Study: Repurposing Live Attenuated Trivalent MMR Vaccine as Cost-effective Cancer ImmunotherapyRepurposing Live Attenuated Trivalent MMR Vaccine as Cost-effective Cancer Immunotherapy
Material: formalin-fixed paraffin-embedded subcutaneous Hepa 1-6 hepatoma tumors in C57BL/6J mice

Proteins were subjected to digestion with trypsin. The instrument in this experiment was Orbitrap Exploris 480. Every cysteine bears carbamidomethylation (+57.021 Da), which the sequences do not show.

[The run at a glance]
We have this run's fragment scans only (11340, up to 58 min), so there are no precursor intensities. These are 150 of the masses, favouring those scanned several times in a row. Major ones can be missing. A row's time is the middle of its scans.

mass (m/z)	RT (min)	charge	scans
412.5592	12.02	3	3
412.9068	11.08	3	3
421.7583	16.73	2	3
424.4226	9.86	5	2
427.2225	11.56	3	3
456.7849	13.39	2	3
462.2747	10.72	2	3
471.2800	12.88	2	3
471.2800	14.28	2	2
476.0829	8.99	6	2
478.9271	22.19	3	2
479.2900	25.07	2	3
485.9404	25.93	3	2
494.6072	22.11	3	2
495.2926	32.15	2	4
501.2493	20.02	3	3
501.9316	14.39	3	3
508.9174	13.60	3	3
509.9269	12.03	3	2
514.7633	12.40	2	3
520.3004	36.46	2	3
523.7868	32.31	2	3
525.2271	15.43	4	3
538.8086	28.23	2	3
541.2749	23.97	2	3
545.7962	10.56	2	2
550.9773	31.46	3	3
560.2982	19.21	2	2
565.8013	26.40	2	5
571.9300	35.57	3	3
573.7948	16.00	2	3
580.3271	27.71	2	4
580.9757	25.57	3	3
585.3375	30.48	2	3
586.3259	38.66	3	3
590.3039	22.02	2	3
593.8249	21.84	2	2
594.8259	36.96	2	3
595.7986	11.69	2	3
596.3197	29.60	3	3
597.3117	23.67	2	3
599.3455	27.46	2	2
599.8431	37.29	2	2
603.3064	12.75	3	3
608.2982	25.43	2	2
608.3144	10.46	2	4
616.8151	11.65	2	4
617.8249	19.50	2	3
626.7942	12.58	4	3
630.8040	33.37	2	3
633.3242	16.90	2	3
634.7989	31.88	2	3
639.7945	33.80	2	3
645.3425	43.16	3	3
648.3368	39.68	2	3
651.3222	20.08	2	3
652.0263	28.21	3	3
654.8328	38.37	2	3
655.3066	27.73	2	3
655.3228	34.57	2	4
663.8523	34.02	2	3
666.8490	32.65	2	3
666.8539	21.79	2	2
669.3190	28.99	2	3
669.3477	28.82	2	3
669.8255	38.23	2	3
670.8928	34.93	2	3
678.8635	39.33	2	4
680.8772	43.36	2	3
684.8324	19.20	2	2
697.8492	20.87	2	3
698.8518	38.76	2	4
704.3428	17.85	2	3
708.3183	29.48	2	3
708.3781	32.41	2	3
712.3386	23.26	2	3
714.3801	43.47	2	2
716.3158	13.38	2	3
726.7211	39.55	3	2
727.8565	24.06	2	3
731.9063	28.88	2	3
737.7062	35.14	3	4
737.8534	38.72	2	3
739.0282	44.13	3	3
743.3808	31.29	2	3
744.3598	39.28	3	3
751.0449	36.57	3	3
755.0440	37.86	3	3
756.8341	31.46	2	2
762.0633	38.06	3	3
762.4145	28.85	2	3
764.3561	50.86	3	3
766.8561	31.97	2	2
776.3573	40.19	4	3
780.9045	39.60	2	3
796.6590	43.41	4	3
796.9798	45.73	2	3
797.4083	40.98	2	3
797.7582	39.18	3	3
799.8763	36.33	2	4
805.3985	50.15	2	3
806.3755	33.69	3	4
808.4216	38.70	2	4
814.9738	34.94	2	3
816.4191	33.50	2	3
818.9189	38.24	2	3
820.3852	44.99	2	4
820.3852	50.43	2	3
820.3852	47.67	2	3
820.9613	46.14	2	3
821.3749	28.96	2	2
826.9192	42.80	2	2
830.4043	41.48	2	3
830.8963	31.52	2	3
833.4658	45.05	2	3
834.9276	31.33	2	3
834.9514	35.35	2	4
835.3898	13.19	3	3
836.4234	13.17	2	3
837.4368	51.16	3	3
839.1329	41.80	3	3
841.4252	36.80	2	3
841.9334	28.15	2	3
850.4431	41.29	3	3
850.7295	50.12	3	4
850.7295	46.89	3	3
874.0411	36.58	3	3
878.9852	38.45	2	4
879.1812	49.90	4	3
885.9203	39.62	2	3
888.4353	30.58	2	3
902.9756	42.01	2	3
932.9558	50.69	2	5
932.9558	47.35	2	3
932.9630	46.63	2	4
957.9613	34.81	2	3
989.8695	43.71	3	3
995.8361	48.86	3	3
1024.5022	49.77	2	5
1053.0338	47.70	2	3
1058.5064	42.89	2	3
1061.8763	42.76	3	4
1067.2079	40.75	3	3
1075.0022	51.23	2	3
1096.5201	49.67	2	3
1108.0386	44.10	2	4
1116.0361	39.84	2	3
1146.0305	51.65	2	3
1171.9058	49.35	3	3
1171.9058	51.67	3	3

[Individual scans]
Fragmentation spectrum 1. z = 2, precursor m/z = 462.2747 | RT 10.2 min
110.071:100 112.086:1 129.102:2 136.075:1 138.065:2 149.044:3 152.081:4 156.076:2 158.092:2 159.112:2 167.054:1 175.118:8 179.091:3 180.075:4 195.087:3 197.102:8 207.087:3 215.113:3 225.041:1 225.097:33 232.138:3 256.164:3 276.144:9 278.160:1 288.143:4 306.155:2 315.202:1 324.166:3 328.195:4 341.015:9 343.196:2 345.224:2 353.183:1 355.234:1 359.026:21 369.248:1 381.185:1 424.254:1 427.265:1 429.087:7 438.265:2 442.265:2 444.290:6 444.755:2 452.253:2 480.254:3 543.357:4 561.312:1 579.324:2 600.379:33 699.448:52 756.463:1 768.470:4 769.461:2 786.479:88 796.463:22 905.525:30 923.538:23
Peak identities:
175.118  y1 +R
232.138  y2 +G
345.224  y3 +I
444.290  y4 +V
543.357  y5 +V
600.379  y6 +G
699.448  y7 +V
786.479  y8 +S
225.097  b2 +HS
324.166  b3 +V
381.185  b4 +G
480.254  b5 +V
579.324  b6 +V
158.092  y1-NH3
215.113  y2-NH3
328.195  y3-NH3
427.265  y4-NH3
768.470  y8-H2O
207.087  b2-H2O
306.155  b3-H2O
561.312  b6-H2O
197.102  a2
923.538  p
256.164  int VGV
343.196  int SVGV
355.234  int VGVV
369.248  int GVVI
110.071  immonium H
112.086  immonium R-NH3
ID: HSVGVVIGR
Estimated confidence: confident, 99%
Next best: none close

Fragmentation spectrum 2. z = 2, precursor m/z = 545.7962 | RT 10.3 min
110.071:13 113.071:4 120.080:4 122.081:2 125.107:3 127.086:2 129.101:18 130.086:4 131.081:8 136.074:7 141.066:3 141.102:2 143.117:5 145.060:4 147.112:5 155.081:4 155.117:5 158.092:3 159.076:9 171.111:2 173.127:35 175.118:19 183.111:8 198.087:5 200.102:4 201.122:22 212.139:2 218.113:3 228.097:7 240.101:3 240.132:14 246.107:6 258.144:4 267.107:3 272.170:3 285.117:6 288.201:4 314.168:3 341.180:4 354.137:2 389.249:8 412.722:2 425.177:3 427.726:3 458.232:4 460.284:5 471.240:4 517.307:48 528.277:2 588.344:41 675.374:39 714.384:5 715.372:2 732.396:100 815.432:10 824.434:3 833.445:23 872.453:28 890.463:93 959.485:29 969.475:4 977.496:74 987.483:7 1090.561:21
Peak identities:
175.118  y1 +R
288.201  y2 +I
389.249  y3 +T
460.284  y4 +A
517.307  y5 +G
588.344  y6 +A
675.374  y7 +S
732.396  y8 +G
833.445  y9 +T
890.463  y10 +G
977.496  y11 +S
201.122  b2 +LS
258.144  b3 +G
158.092  y1-NH3
714.384  y8-H2O
715.372  y8-NH3
815.432  y9-H2O
872.453  y10-H2O
959.485  y11-H2O
183.111  b2-H2O
240.132  b3-H2O
341.180  b4-H2O
173.127  a2
131.081  int GT-CO
141.066  int GT-H2O
145.060  int SG
159.076  int GT
200.102  int AGA
228.097  int SGT-H2O
246.107  int SGT
ID: LSGTGSAGATIR
Estimated confidence: confident, 99%
Next best: none close

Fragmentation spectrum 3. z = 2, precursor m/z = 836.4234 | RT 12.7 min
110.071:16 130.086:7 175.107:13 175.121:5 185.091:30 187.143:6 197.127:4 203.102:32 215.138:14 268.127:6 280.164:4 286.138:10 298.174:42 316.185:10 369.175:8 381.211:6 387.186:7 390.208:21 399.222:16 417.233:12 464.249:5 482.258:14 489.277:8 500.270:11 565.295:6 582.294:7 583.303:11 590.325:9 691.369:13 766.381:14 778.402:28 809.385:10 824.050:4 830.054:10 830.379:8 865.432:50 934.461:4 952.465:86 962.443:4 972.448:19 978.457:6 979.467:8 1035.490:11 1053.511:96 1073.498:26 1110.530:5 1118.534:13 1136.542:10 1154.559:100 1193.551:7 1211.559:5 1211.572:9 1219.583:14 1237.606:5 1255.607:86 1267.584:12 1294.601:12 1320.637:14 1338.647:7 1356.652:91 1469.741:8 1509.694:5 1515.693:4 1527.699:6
Peak identities:
175.121  y1 +R
390.208  y4 +GSA
489.277  y5 +V
590.325  y6 +T
691.369  y7 +T
778.402  y8 +S
865.432  y9 +S
952.465  y10 +S
1053.511  y11 +T
1154.559  y12 +T
1255.607  y13 +T
1356.652  y14 +T
1469.741  y15 +I
203.102  b2 +TT
316.185  b3 +I
417.233  b4 +T
934.461  y10-H2O
1136.542  y12-H2O
1237.606  y13-H2O
1338.647  y14-H2O
185.091  b2-H2O
298.174  b3-H2O
399.222  b4-H2O
500.270  b5-H2O
175.107  a2
187.143  int TI-CO
197.127  int TI-H2O
215.138  int TI
ID: TTITTTTSSSTTVGSAR
Estimated confidence: confident, 99%
Next best: none close
Likely interfering peptide: RPGAAEPSPDGTTGHTYNQYTQR [z=3] - b6 582.294, b8 766.381, y6 809.385, y7 972.448, b10 978.457, y8 1073.498, y10 1267.584, b14 1294.601

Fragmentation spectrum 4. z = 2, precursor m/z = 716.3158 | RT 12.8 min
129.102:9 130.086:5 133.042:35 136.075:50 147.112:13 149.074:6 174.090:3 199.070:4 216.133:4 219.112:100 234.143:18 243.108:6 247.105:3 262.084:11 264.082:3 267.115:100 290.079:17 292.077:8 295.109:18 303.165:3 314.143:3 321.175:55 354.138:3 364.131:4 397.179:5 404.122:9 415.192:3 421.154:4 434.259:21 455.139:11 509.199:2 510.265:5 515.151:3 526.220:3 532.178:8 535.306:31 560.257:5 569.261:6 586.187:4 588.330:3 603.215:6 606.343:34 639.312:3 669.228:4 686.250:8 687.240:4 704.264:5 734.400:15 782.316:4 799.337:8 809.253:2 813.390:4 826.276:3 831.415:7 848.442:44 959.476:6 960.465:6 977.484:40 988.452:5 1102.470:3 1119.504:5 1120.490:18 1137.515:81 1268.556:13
Peak identities:
147.112  y1 +K
234.143  y2 +S
321.175  y3 +S
434.259  y4 +I
535.306  y5 +T
606.343  y6 +A
734.400  y7 +Q
848.442  y8 +N
977.484  y9 +E
1137.515  y10 +C
569.261  y10++
1268.556  y11 +M
295.109  b2 +YM
455.139  b3 +C
826.276  b6 +ENQ
129.102  y1-H2O
130.086  y1-NH3
216.133  y2-H2O
303.165  y3-H2O
588.330  y6-H2O
831.415  y8-NH3
959.476  y9-H2O
960.465  y9-NH3
1119.504  y10-H2O
1120.490  y10-NH3
560.257  y10-H2O++
809.253  b6-NH3
267.115  a2
243.108  int NQ
262.084  int CE-CO
264.082  int MC-CO
290.079  int CE
292.077  int MC
314.143  int NQA
404.122  int CEN
415.192  int NQAT
532.178  int CENQ
133.042  immonium C(cam)
136.075  immonium Y
ID: YMCENQATISSK
Estimated confidence: confident, 99%
Next best: none close

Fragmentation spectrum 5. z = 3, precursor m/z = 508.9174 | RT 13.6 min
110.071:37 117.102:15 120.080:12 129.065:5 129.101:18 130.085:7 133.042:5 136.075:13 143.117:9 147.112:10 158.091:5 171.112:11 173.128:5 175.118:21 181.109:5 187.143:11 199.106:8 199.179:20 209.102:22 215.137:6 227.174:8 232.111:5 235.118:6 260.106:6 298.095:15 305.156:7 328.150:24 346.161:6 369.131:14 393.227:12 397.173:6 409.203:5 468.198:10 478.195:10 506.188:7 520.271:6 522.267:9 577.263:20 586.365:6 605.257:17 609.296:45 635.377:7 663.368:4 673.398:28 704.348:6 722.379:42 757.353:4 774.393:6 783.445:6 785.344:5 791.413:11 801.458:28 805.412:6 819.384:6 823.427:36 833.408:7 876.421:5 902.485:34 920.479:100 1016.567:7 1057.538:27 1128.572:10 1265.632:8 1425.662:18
Peak identities:
175.118  y1 +R
522.267  y4 +EAF
609.296  y5 +S
722.379  y6 +L
823.427  y7 +T
920.479  y8 +P
1057.538  y9 +H
1128.572  y10 +A
1265.632  y11 +H
1425.662  y12 +C
260.106  b2 +VC
468.198  b4 +HA
605.257  b5 +H
158.091  y1-NH3
805.412  y7-H2O
520.271  y9-H2O++
785.344  b7-H2O
232.111  a2
577.263  a5
171.112  int PT-CO
181.109  int HA-CO
187.143  int TL-CO
199.106  int PT
209.102  int HA
215.137  int TL
235.118  int HP
298.095  int CH
346.161  int HAH
369.131  int CHA
506.188  int CHAH
110.071  immonium H
120.080  immonium F
133.042  immonium C(cam)
ID: VCHAHPTLSEAFR
Estimated confidence: confident, 99%
Next best: none close

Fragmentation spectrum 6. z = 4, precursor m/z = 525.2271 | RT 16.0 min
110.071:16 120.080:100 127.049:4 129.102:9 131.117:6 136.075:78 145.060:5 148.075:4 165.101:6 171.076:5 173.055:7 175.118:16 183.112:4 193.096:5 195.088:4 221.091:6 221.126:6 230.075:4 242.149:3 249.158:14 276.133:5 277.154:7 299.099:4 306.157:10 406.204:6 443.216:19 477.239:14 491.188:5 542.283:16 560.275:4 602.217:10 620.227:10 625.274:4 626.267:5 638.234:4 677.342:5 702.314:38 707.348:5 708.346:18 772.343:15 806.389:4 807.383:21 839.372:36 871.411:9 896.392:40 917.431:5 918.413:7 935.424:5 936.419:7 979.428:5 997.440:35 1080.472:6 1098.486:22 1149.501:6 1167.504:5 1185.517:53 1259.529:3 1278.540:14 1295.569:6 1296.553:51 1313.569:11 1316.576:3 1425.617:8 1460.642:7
Peak identities:
175.118  y1 +R
306.157  y2 +M
443.216  y3 +H
542.283  y4 +V
702.314  y5 +C
839.372  y6 +H
896.392  y7 +G
997.440  y8 +T
1098.486  y9 +T
1185.517  y10 +S
1313.569  y11 +Q
1460.642  y12 +F
221.091  b2 +YG
638.234  b7
979.428  y8-H2O
1080.472  y9-H2O
1167.504  y10-H2O
1295.569  y11-H2O
1296.553  y11-NH3
772.343  y13-H2O++
620.227  b7-H2O
193.096  a2
127.049  int GS-H2O
145.060  int GS
173.055  int GD
195.088  int GH
230.075  int GDG
276.133  int FQ
110.071  immonium H
120.080  immonium F
136.075  immonium Y
ID: YGDGGSTFQSTTGHCVHMR
Estimated confidence: confident, 99%
Next best: none close

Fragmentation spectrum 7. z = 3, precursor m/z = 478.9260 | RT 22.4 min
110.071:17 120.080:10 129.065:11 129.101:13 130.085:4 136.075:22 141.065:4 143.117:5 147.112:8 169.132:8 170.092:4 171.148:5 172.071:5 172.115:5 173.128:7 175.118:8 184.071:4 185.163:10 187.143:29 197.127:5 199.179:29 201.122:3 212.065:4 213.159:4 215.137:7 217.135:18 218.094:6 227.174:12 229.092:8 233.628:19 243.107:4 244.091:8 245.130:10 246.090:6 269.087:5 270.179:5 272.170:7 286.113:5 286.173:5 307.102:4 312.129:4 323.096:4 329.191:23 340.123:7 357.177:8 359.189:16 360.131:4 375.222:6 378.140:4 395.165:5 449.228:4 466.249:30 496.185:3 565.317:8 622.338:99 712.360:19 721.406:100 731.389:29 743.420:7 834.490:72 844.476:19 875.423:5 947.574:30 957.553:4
Peak identities:
175.118  y1 +R
272.170  y2 +P
329.191  y3 +G
466.249  y4 +H
233.628  y4++
565.317  y5 +V
622.338  y6 +G
721.406  y7 +V
834.490  y8 +L
947.574  y9 +L
129.065  b2 +AG
243.107  b3 +N
449.228  y4-NH3
340.123  b4-NH3
172.071  int GN
185.163  int LV-CO
199.179  int LL-CO
213.159  int LV
217.135  int ML-CO
218.094  int NM-CO
227.174  int LL
229.092  int NN
245.130  int ML
246.090  int NM
270.179  int LVG
286.113  int GNN
360.131  int NNM
110.071  immonium H
ID: AGNNMLLVGVHGPR
Estimated confidence: confident, 99%
Next best: none close

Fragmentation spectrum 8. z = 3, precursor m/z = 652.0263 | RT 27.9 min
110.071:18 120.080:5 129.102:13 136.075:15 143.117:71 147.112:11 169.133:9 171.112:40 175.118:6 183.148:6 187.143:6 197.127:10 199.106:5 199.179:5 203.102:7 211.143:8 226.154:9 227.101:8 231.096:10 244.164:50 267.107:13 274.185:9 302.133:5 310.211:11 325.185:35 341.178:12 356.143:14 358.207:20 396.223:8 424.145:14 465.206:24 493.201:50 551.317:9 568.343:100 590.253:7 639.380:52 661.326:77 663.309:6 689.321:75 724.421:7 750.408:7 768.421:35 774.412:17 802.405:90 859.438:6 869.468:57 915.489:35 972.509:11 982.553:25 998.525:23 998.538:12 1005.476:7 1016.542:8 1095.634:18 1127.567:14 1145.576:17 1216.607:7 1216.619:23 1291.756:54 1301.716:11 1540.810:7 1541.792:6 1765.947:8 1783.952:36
Peak identities:
147.112  y1 +K
244.164  y2 +P
358.207  y3 +N
568.343  y5 +PL
639.380  y6 +A
768.421  y7 +E
869.468  y8 +T
982.553  y9 +L
1095.634  y10 +L
1291.756  y12 +PV
1783.952  y16
171.112  b2 +VA
663.309  b6
972.509  b9 +PVL
129.102  y1-H2O
226.154  y2-H2O
341.178  y3-NH3
551.317  y5-NH3
750.408  y7-H2O
1765.947  y16-H2O
143.117  a2
169.133  int PV-CO
183.148  int PL-CO
197.127  int PV
199.106  int PE-CO
203.102  int TE-CO
211.143  int PL
227.101  int PE
231.096  int TE
267.107  int EH
302.133  int TEA
310.211  int PVL
325.185  int PLN
356.143  int PEE
396.223  int APLN
493.201  int PEEH
590.253  int PEEHP
689.321  int PEEHPV
110.071  immonium H
ID: VAPEEHPVLLTEAPLNPK
Estimated confidence: confident, 99%
Next best: none close

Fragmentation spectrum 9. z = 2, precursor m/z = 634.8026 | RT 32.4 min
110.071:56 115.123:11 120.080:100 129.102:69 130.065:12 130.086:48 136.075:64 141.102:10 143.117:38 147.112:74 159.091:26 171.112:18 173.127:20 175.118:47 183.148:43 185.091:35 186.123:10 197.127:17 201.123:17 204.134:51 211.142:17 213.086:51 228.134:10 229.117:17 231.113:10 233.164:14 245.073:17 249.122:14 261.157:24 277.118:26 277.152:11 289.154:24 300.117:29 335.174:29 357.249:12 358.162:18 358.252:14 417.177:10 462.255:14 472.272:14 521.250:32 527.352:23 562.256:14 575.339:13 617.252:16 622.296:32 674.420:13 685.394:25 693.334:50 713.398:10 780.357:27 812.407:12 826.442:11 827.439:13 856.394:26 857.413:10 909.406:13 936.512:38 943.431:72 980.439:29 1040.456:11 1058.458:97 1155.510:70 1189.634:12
Peak identities:
147.112  y1 +K
204.134  y2 +G
335.174  y3 +M
521.250  y4 +W
622.296  y5 +T
693.334  y6 +A
856.394  y7 +Y
943.431  y8 +S
1058.458  y9 +D
1155.510  y10 +P
211.142  b2 +LP
129.102  y1-H2O
130.086  y1-NH3
186.123  y2-H2O
1040.456  y9-H2O
183.148  a2
185.091  int PD-CO
213.086  int PD
300.117  int PDS
136.075  immonium Y
159.091  immonium W
ID: LPDSYATWMGK
Estimated confidence: confident, 99%
Next best: none close

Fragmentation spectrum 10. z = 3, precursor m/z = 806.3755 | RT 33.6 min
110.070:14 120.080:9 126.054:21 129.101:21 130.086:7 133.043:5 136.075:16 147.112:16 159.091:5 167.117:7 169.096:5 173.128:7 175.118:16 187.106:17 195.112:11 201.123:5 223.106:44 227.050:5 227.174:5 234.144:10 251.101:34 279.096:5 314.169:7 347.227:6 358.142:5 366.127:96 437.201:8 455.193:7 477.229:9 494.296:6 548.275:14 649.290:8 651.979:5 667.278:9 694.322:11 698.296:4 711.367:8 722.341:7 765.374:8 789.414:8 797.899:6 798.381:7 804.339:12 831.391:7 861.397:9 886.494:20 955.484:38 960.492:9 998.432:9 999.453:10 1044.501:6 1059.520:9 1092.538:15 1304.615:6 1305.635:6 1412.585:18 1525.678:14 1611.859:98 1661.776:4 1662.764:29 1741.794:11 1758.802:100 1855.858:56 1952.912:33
Peak identities:
147.112  y1 +K
234.144  y2 +S
347.227  y3 +I
711.367  y6 +YSN
955.484  y8 +PF
1092.538  y9 +H
1304.615  y11 +PD
1661.776  y14 +PME
831.391  y14++
1758.802  y15 +P
1855.858  y16 +P
1952.912  y17 +P
251.101  b2 +SY
366.127  b3 +D
129.101  y1-H2O
130.086  y1-NH3
1741.794  y15-NH3
223.106  a2
167.117  int PP-CO
173.128  int IS-CO
195.112  int PP
201.123  int IS
279.096  int YD
358.142  int PME
455.193  int PPME
110.070  immonium H
120.080  immonium F
136.075  immonium Y
ID: SYDVPPPPMEPDHPFYSNISK
Estimated confidence: confident, 99%
Next best: none close

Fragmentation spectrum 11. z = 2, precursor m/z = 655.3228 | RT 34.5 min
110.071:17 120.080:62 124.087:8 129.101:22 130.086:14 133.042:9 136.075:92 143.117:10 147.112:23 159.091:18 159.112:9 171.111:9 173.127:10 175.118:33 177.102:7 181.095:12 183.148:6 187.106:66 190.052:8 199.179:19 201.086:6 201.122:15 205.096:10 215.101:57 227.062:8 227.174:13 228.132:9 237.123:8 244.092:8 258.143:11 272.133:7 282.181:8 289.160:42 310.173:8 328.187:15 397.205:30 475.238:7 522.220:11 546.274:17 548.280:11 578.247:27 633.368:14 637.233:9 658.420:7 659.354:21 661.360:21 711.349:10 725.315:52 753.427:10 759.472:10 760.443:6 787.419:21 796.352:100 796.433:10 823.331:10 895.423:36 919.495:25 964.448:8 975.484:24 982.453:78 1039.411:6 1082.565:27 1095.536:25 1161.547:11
Peak identities:
175.118  y1 +R
289.160  y2 +N
578.247  y5 +SSD
725.315  y6 +F
796.352  y7 +A
895.423  y8 +V
982.453  y9 +S
1095.536  y10 +L
548.280  y10++
215.101  b2 +DV
328.187  b3 +L
272.133  y2-NH3
964.448  y9-H2O
310.173  b3-H2O
397.205  b4-H2O
187.106  a2
143.117  int VA-CO
171.111  int VA
173.127  int LS-CO
201.122  int LS
258.143  int SVA
120.080  immonium F
ID: DVLSVAFSSDNR
Estimated confidence: confident, 99%
Next best: none close

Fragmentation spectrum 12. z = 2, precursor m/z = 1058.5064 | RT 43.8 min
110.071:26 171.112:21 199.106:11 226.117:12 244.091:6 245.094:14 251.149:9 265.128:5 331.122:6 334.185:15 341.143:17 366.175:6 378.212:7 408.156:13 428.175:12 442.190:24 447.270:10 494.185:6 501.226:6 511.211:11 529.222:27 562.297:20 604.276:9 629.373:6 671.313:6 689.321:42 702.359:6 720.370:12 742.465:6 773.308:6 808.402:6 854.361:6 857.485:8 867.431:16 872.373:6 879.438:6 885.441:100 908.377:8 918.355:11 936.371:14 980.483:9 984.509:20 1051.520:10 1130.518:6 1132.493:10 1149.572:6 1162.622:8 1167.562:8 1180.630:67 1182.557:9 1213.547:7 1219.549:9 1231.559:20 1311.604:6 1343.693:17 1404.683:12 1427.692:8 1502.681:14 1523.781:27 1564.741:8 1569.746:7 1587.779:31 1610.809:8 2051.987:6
Peak identities:
689.321  y6
885.441  y8 +PV
984.509  y9 +V
1180.630  y11 +PV
1343.693  y12 +Y
1587.779  y14 +PM(ox)
199.106  b2 +TP
442.190  b4 +QD
529.222  b5 +S
773.308  b7 +PM(ox)
936.371  b8 +Y
1132.493  b10 +PV
1231.559  b11 +V
1564.741  b14 +PVH
671.313  y6-H2O
867.431  y8-H2O
1162.622  y11-H2O
1523.781  y14-CH4SO
1610.809  y15-CH4SO
511.211  b5-H2O
872.373  b8-CH4SO
918.355  b8-H2O
1167.562  b11-CH4SO
1213.547  b11-H2O
171.112  a2
501.226  a5
908.377  a8
226.117  int PQ
244.091  int QD
245.094  int PM(ox)
251.149  int HL
331.122  int QDS
334.185  int PVH
341.143  int PQD
366.175  int HLD
408.156  int PM(ox)Y
428.175  int PQDS
447.270  int PVHL
562.297  int PVHLD
604.276  int PM(ox)YPV
629.373  int PVVPVH
110.071  immonium H
ID: TPQDSPM(ox)YPVVPVHLDGTF
Estimated confidence: confident, 98%
Next best: none close

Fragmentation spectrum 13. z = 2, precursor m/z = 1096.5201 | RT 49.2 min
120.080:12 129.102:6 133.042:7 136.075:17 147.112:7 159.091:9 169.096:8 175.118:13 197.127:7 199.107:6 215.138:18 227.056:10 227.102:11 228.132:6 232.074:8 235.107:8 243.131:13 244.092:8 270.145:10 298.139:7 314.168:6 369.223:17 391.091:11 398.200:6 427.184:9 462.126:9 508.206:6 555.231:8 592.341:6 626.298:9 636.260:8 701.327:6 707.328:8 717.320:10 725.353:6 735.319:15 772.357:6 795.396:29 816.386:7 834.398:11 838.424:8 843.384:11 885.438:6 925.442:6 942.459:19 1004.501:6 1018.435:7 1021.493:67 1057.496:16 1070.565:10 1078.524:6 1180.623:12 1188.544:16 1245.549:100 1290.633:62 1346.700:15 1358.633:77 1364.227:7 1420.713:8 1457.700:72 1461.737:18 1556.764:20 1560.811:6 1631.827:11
Peak identities:
175.118  y1 +R
701.327  y5
772.357  y6 +A
843.384  y7 +A
942.459  y8 +V
1057.496  y9 +D
1188.544  y10 +M
1245.549  y11 +G
1358.633  y12 +I
1457.700  y13 +V
1556.764  y14 +V
508.206  b5
636.260  b6 +Q
735.319  b7 +V
834.398  b8 +V
1004.501  b10 +IG
925.442  y8-NH3
717.320  b7-H2O
816.386  b8-H2O
707.328  a7
228.132  int QV
244.092  int DQ
120.080  immonium F
136.075  immonium Y
ID: AGYTDQVVIGMDVAASEFYR
Estimated confidence: confident, 99%
Next best: none close

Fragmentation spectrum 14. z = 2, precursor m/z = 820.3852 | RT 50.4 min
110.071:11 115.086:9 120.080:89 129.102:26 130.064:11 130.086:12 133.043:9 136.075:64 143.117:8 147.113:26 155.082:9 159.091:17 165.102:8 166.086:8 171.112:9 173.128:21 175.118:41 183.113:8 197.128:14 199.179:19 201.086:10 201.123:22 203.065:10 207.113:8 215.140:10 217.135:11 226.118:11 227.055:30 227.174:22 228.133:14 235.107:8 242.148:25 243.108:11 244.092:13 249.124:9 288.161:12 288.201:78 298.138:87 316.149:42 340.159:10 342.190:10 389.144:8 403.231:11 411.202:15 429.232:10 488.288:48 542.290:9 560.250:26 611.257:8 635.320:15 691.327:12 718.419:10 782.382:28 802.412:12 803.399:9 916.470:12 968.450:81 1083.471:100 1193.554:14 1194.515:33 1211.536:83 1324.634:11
Peak identities:
175.118  y1 +R
288.201  y2 +L
403.231  y3 +D
635.320  y5 +TM
782.382  y6 +F
968.450  y8 +GE
1083.471  y9 +D
1211.536  y10 +Q
203.065  b2 +DS
316.149  b3 +L
429.232  b4 +L
1194.515  y10-NH3
298.138  b3-H2O
173.128  int SL-CO
183.113  int SL-H2O
199.179  int LL-CO
201.123  int SL
227.174  int LL
242.148  int LQ
244.092  int QD
249.124  int FT
120.080  immonium F
ID: DSLLQDGEFTMDLR
Estimated confidence: confident, 99%
Next best: none close

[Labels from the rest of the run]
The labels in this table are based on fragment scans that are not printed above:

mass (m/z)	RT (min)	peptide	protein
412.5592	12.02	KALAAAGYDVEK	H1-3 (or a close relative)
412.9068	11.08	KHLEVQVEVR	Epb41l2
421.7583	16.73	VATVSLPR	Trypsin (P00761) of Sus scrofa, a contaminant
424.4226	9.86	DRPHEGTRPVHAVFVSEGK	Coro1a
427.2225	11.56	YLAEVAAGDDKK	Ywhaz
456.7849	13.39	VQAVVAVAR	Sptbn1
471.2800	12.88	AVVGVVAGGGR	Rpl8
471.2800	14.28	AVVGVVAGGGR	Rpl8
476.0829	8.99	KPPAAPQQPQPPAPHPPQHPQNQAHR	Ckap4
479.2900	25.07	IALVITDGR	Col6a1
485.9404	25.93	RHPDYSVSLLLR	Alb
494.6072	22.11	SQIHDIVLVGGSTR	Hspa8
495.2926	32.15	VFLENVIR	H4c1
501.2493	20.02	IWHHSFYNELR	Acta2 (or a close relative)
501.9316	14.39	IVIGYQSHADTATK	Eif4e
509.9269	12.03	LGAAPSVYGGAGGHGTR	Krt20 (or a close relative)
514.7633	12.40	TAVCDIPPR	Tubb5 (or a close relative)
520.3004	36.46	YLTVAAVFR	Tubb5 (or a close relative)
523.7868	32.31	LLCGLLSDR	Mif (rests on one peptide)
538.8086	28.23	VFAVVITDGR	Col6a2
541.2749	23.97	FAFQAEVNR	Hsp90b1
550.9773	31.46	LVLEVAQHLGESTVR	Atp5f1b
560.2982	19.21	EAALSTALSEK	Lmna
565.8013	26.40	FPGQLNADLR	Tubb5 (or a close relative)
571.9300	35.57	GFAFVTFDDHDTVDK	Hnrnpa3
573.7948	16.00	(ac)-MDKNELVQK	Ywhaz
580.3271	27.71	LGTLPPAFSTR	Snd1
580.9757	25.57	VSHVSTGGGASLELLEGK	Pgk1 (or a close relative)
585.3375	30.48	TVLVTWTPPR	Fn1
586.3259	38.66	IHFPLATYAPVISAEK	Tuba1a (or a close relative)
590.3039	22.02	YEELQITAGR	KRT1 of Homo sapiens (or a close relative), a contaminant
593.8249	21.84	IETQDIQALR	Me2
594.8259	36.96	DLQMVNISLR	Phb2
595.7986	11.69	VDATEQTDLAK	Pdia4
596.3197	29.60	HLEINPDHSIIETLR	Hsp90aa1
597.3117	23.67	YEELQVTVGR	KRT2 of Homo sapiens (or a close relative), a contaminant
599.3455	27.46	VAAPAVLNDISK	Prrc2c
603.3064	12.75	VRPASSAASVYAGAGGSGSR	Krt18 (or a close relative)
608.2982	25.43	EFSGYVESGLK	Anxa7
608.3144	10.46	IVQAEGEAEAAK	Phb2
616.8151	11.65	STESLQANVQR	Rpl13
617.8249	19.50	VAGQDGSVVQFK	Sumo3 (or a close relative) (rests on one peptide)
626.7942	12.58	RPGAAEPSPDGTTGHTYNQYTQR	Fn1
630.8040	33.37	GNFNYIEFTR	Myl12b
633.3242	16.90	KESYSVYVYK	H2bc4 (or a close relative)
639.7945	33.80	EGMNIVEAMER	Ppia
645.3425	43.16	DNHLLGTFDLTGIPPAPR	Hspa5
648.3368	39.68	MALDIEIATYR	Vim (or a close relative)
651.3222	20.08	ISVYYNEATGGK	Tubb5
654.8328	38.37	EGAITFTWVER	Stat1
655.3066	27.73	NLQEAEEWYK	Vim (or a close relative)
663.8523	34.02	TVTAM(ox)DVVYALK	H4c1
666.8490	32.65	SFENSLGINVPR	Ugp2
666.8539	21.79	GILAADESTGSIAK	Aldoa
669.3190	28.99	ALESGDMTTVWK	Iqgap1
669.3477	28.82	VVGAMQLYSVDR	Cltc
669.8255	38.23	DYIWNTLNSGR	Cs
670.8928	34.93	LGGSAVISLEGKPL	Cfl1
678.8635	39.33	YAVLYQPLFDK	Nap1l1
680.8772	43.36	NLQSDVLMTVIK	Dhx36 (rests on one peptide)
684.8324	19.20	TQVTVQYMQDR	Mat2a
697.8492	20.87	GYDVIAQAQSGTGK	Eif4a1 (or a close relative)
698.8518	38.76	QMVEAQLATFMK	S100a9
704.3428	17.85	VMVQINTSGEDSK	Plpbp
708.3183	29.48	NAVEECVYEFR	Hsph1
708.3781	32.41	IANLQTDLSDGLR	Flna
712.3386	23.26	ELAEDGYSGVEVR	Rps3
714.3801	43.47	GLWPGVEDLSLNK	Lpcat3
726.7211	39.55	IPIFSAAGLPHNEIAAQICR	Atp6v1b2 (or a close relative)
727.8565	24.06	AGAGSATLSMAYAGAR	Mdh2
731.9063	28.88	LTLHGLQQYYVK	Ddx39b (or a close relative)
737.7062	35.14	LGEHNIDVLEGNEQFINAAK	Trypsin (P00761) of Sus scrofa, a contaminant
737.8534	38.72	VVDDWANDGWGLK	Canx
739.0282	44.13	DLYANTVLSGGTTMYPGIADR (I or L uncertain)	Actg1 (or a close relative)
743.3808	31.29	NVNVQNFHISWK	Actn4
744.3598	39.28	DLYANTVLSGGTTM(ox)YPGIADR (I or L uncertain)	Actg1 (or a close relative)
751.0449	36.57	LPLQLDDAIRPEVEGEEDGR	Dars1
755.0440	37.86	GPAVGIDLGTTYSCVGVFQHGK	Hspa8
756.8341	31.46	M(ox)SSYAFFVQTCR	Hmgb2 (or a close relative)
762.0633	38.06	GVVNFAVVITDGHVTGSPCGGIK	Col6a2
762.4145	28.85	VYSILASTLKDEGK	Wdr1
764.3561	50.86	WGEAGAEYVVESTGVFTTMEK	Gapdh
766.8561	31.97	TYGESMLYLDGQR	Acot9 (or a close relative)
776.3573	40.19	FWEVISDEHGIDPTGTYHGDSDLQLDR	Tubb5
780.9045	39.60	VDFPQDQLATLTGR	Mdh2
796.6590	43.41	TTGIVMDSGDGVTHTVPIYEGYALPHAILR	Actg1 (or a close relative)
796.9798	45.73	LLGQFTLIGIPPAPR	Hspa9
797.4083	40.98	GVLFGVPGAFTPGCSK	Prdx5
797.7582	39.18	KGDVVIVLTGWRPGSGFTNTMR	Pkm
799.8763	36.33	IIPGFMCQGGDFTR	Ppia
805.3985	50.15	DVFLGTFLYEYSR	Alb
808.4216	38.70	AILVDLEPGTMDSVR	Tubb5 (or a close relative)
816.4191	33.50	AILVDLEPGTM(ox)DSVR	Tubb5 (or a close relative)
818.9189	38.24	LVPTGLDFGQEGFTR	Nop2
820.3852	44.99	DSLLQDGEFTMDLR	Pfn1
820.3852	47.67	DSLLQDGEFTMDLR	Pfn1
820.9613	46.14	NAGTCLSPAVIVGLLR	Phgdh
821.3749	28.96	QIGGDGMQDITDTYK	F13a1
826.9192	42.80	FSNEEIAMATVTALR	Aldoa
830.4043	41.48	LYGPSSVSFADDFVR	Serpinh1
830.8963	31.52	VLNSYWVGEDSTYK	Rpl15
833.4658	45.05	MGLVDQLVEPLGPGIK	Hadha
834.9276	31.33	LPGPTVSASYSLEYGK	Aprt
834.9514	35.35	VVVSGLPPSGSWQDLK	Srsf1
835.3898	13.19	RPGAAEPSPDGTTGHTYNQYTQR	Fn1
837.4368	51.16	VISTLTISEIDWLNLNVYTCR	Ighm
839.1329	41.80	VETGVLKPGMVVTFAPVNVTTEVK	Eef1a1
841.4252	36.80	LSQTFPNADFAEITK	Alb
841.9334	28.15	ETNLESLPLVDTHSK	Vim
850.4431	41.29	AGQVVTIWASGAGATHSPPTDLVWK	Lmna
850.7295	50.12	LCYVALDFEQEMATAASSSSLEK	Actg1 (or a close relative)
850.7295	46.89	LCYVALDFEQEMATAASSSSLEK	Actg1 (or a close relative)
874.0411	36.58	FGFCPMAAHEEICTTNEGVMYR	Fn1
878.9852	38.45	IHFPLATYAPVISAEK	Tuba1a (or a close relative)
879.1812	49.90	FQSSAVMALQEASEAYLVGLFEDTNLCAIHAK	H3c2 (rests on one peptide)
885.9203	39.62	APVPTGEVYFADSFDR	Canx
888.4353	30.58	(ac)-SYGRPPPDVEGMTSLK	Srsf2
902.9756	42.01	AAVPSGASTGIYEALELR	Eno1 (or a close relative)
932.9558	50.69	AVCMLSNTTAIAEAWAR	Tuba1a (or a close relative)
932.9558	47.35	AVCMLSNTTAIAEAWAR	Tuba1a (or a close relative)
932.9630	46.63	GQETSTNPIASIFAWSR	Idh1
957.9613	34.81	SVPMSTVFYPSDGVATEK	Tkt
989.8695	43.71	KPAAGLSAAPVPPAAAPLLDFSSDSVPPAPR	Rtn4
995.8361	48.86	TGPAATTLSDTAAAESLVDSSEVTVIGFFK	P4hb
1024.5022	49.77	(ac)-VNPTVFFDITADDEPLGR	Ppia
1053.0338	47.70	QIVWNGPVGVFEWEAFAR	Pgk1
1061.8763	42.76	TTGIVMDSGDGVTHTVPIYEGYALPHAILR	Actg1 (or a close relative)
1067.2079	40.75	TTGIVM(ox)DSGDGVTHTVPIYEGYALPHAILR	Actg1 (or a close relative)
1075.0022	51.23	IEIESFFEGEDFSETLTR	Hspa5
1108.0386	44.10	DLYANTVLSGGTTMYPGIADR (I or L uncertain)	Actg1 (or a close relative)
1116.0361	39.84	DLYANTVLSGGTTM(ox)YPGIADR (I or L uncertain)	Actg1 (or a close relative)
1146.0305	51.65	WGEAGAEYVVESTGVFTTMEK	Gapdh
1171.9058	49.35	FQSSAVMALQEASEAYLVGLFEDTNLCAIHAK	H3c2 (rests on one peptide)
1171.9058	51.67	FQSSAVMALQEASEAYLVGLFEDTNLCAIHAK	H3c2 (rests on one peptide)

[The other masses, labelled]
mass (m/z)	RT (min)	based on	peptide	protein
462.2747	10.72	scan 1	HSVGVVIGR	Khsrp
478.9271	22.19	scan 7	AGNNMLLVGVHGPR	Flna
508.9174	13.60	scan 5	VCHAHPTLSEAFR	Dld
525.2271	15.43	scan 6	YGDGGSTFQSTTGHCVHMR	Hnrnph1
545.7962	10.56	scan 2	LSGTGSAGATIR	Pgm1
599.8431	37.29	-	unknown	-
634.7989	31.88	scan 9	LPDSYATWMGK	Pepd
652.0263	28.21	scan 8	VAPEEHPVLLTEAPLNPK	Actg1 (or a close relative)
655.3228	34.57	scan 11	DVLSVAFSSDNR	Rack1
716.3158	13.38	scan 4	YMCENQATISSK	Alb
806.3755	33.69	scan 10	SYDVPPPPMEPDHPFYSNISK	Pgam1
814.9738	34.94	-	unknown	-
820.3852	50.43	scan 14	DSLLQDGEFTMDLR	Pfn1
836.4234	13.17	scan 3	TTITTTTSSSTTVGSAR	Myadm
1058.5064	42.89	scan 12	TPQDSPM(ox)YPVVPVHLDGTF	Ear1 (or a close relative)
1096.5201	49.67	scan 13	AGYTDQVVIGMDVAASEFYR	Eno1

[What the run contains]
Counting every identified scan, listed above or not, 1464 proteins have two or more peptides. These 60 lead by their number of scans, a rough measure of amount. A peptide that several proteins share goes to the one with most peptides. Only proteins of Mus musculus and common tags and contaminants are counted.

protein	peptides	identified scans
Myosin-9 (Myh9, Q8VDD5)	68	104
Actin, cytoplasmic 2 (Actg1, P63260) (or a close relative)	22	93
AHNAK nucleoprotein (Ahnak, E9Q616)	68	83
Filamin-A (Flna, Q8BTM8)	59	76
Plectin (Plec, Q9QXS1)	70	73
Fibronectin (Fn1, P11276)	48	73
Clathrin heavy chain 1 (Cltc, Q68FD5)	50	70
Vimentin (Vim, P20152)	30	70
Collagen alpha-3(VI) chain (Col6a3, E9PWQ3)	55	69
Tubulin beta-5 chain (Tubb5, P99024)	21	67
Talin-1 (Tln1, P26039)	50	62
Cytoplasmic dynein 1 heavy chain 1 (Dync1h1, Q9JHU4)	52	55
Heat shock cognate 71 kDa protein (Hspa8, P63017)	25	52
Endoplasmic reticulum chaperone BiP (Hspa5, P20029)	31	51
Spectrin beta chain, non-erythrocytic 1 (Sptbn1, Q62261)	40	49
Tubulin alpha-1A chain (Tuba1a, P68369) (or a close relative)	15	49
Spectrin alpha chain, non-erythrocytic 1 (Sptan1, P16546)	40	48
Elongation factor 2 (Eef2, P58252)	34	46
Albumin (Alb, P07724)	26	46
Pyruvate kinase PKM (Pkm, P52480)	23	46
Filamin-B (Flnb, Q80X90)	37	43
Eosinophil peroxidase (Epx, P49290)	30	43
Heat shock protein HSP 90-beta (Hsp90ab1, P11499)	27	43
ATP synthase F(1) complex catalytic subunit beta, mitochondrial (Atp5f1b, P56480)	21	43
Ras GTPase-activating-like protein IQGAP1 (Iqgap1, Q9JKF1)	36	40
Elongation factor 1-alpha 1 (Eef1a1, P10126)	14	40
Basement membrane-specific heparan sulfate proteoglycan core protein (Hspg2, E9PZ16)	35	39
Alpha-enolase (Eno1, P17182)	14	38
Eukaryotic initiation factor 4A-I (Eif4a1, P60843)	19	37
Glyceraldehyde-3-phosphate dehydrogenase (Gapdh, P16858)	11	35
Transitional endoplasmic reticulum ATPase (Vcp, Q01853)	25	34
Endoplasmin (Hsp90b1, P08113)	19	31
Fibrillin-1 (Fbn1, Q61554)	25	30
Alpha-actinin-4 (Actn4, P57780)	23	30
Keratin, type I cytoskeletal 18 (Krt18, P05784)	20	29
Signal transducer and activator of transcription 1 (Stat1, P42225)	20	29
Keratin, type II cytoskeletal 1 (KRT1, P04264, Homo sapiens), a common contaminant	19	29
Serpin H1 (Serpinh1, P19324)	14	29
ATP synthase F(1) complex subunit alpha, mitochondrial (Atp5f1a, Q03265)	18	27
Transketolase (Tkt, P40142)	17	27
Phosphoglycerate kinase 1 (Pgk1, P09411)	14	27
Neutral alpha-glucosidase AB (Ganab, Q8BHN3)	22	26
Plastin-2 (Lcp1, Q61233)	21	26
Prelamin-A/C (Lmna, P48678)	20	26
Protein disulfide-isomerase A3 (Pdia3, P27773)	15	26
Peptidyl-prolyl cis-trans isomerase A (Ppia, P17742)	10	26
Staphylococcal nuclease domain-containing protein 1 (Snd1, Q78PY7)	18	25
Small ribosomal subunit protein RACK1 (Rack1, P68040)	17	25
Profilin-1 (Pfn1, P62962)	9	25
T-complex protein 1 subunit gamma (Cct3, P80318)	19	24
ATP-dependent RNA helicase DDX3X (Ddx3x, Q62167)	19	24
Heterogeneous nuclear ribonucleoprotein M (Hnrnpm, Q9D0E1)	16	24
Collagen alpha-1(XII) chain (Col12a1, Q60847)	21	23
Keratin, type II cytoskeletal 8 (Krt8, P11679)	18	23
Keratin, type I cytoskeletal 10 (KRT10, P13645, Homo sapiens), a common contaminant	18	23
60 kDa heat shock protein, mitochondrial (Hspd1, P63038)	17	23
Moesin (Msn, P26041)	17	23
Actin-related protein 3 (Actr3, Q99JY9)	16	23
Collagen alpha-1(VI) chain (Col6a1, Q04857)	15	23
Histone H4 (H4c1, P62806)	8	23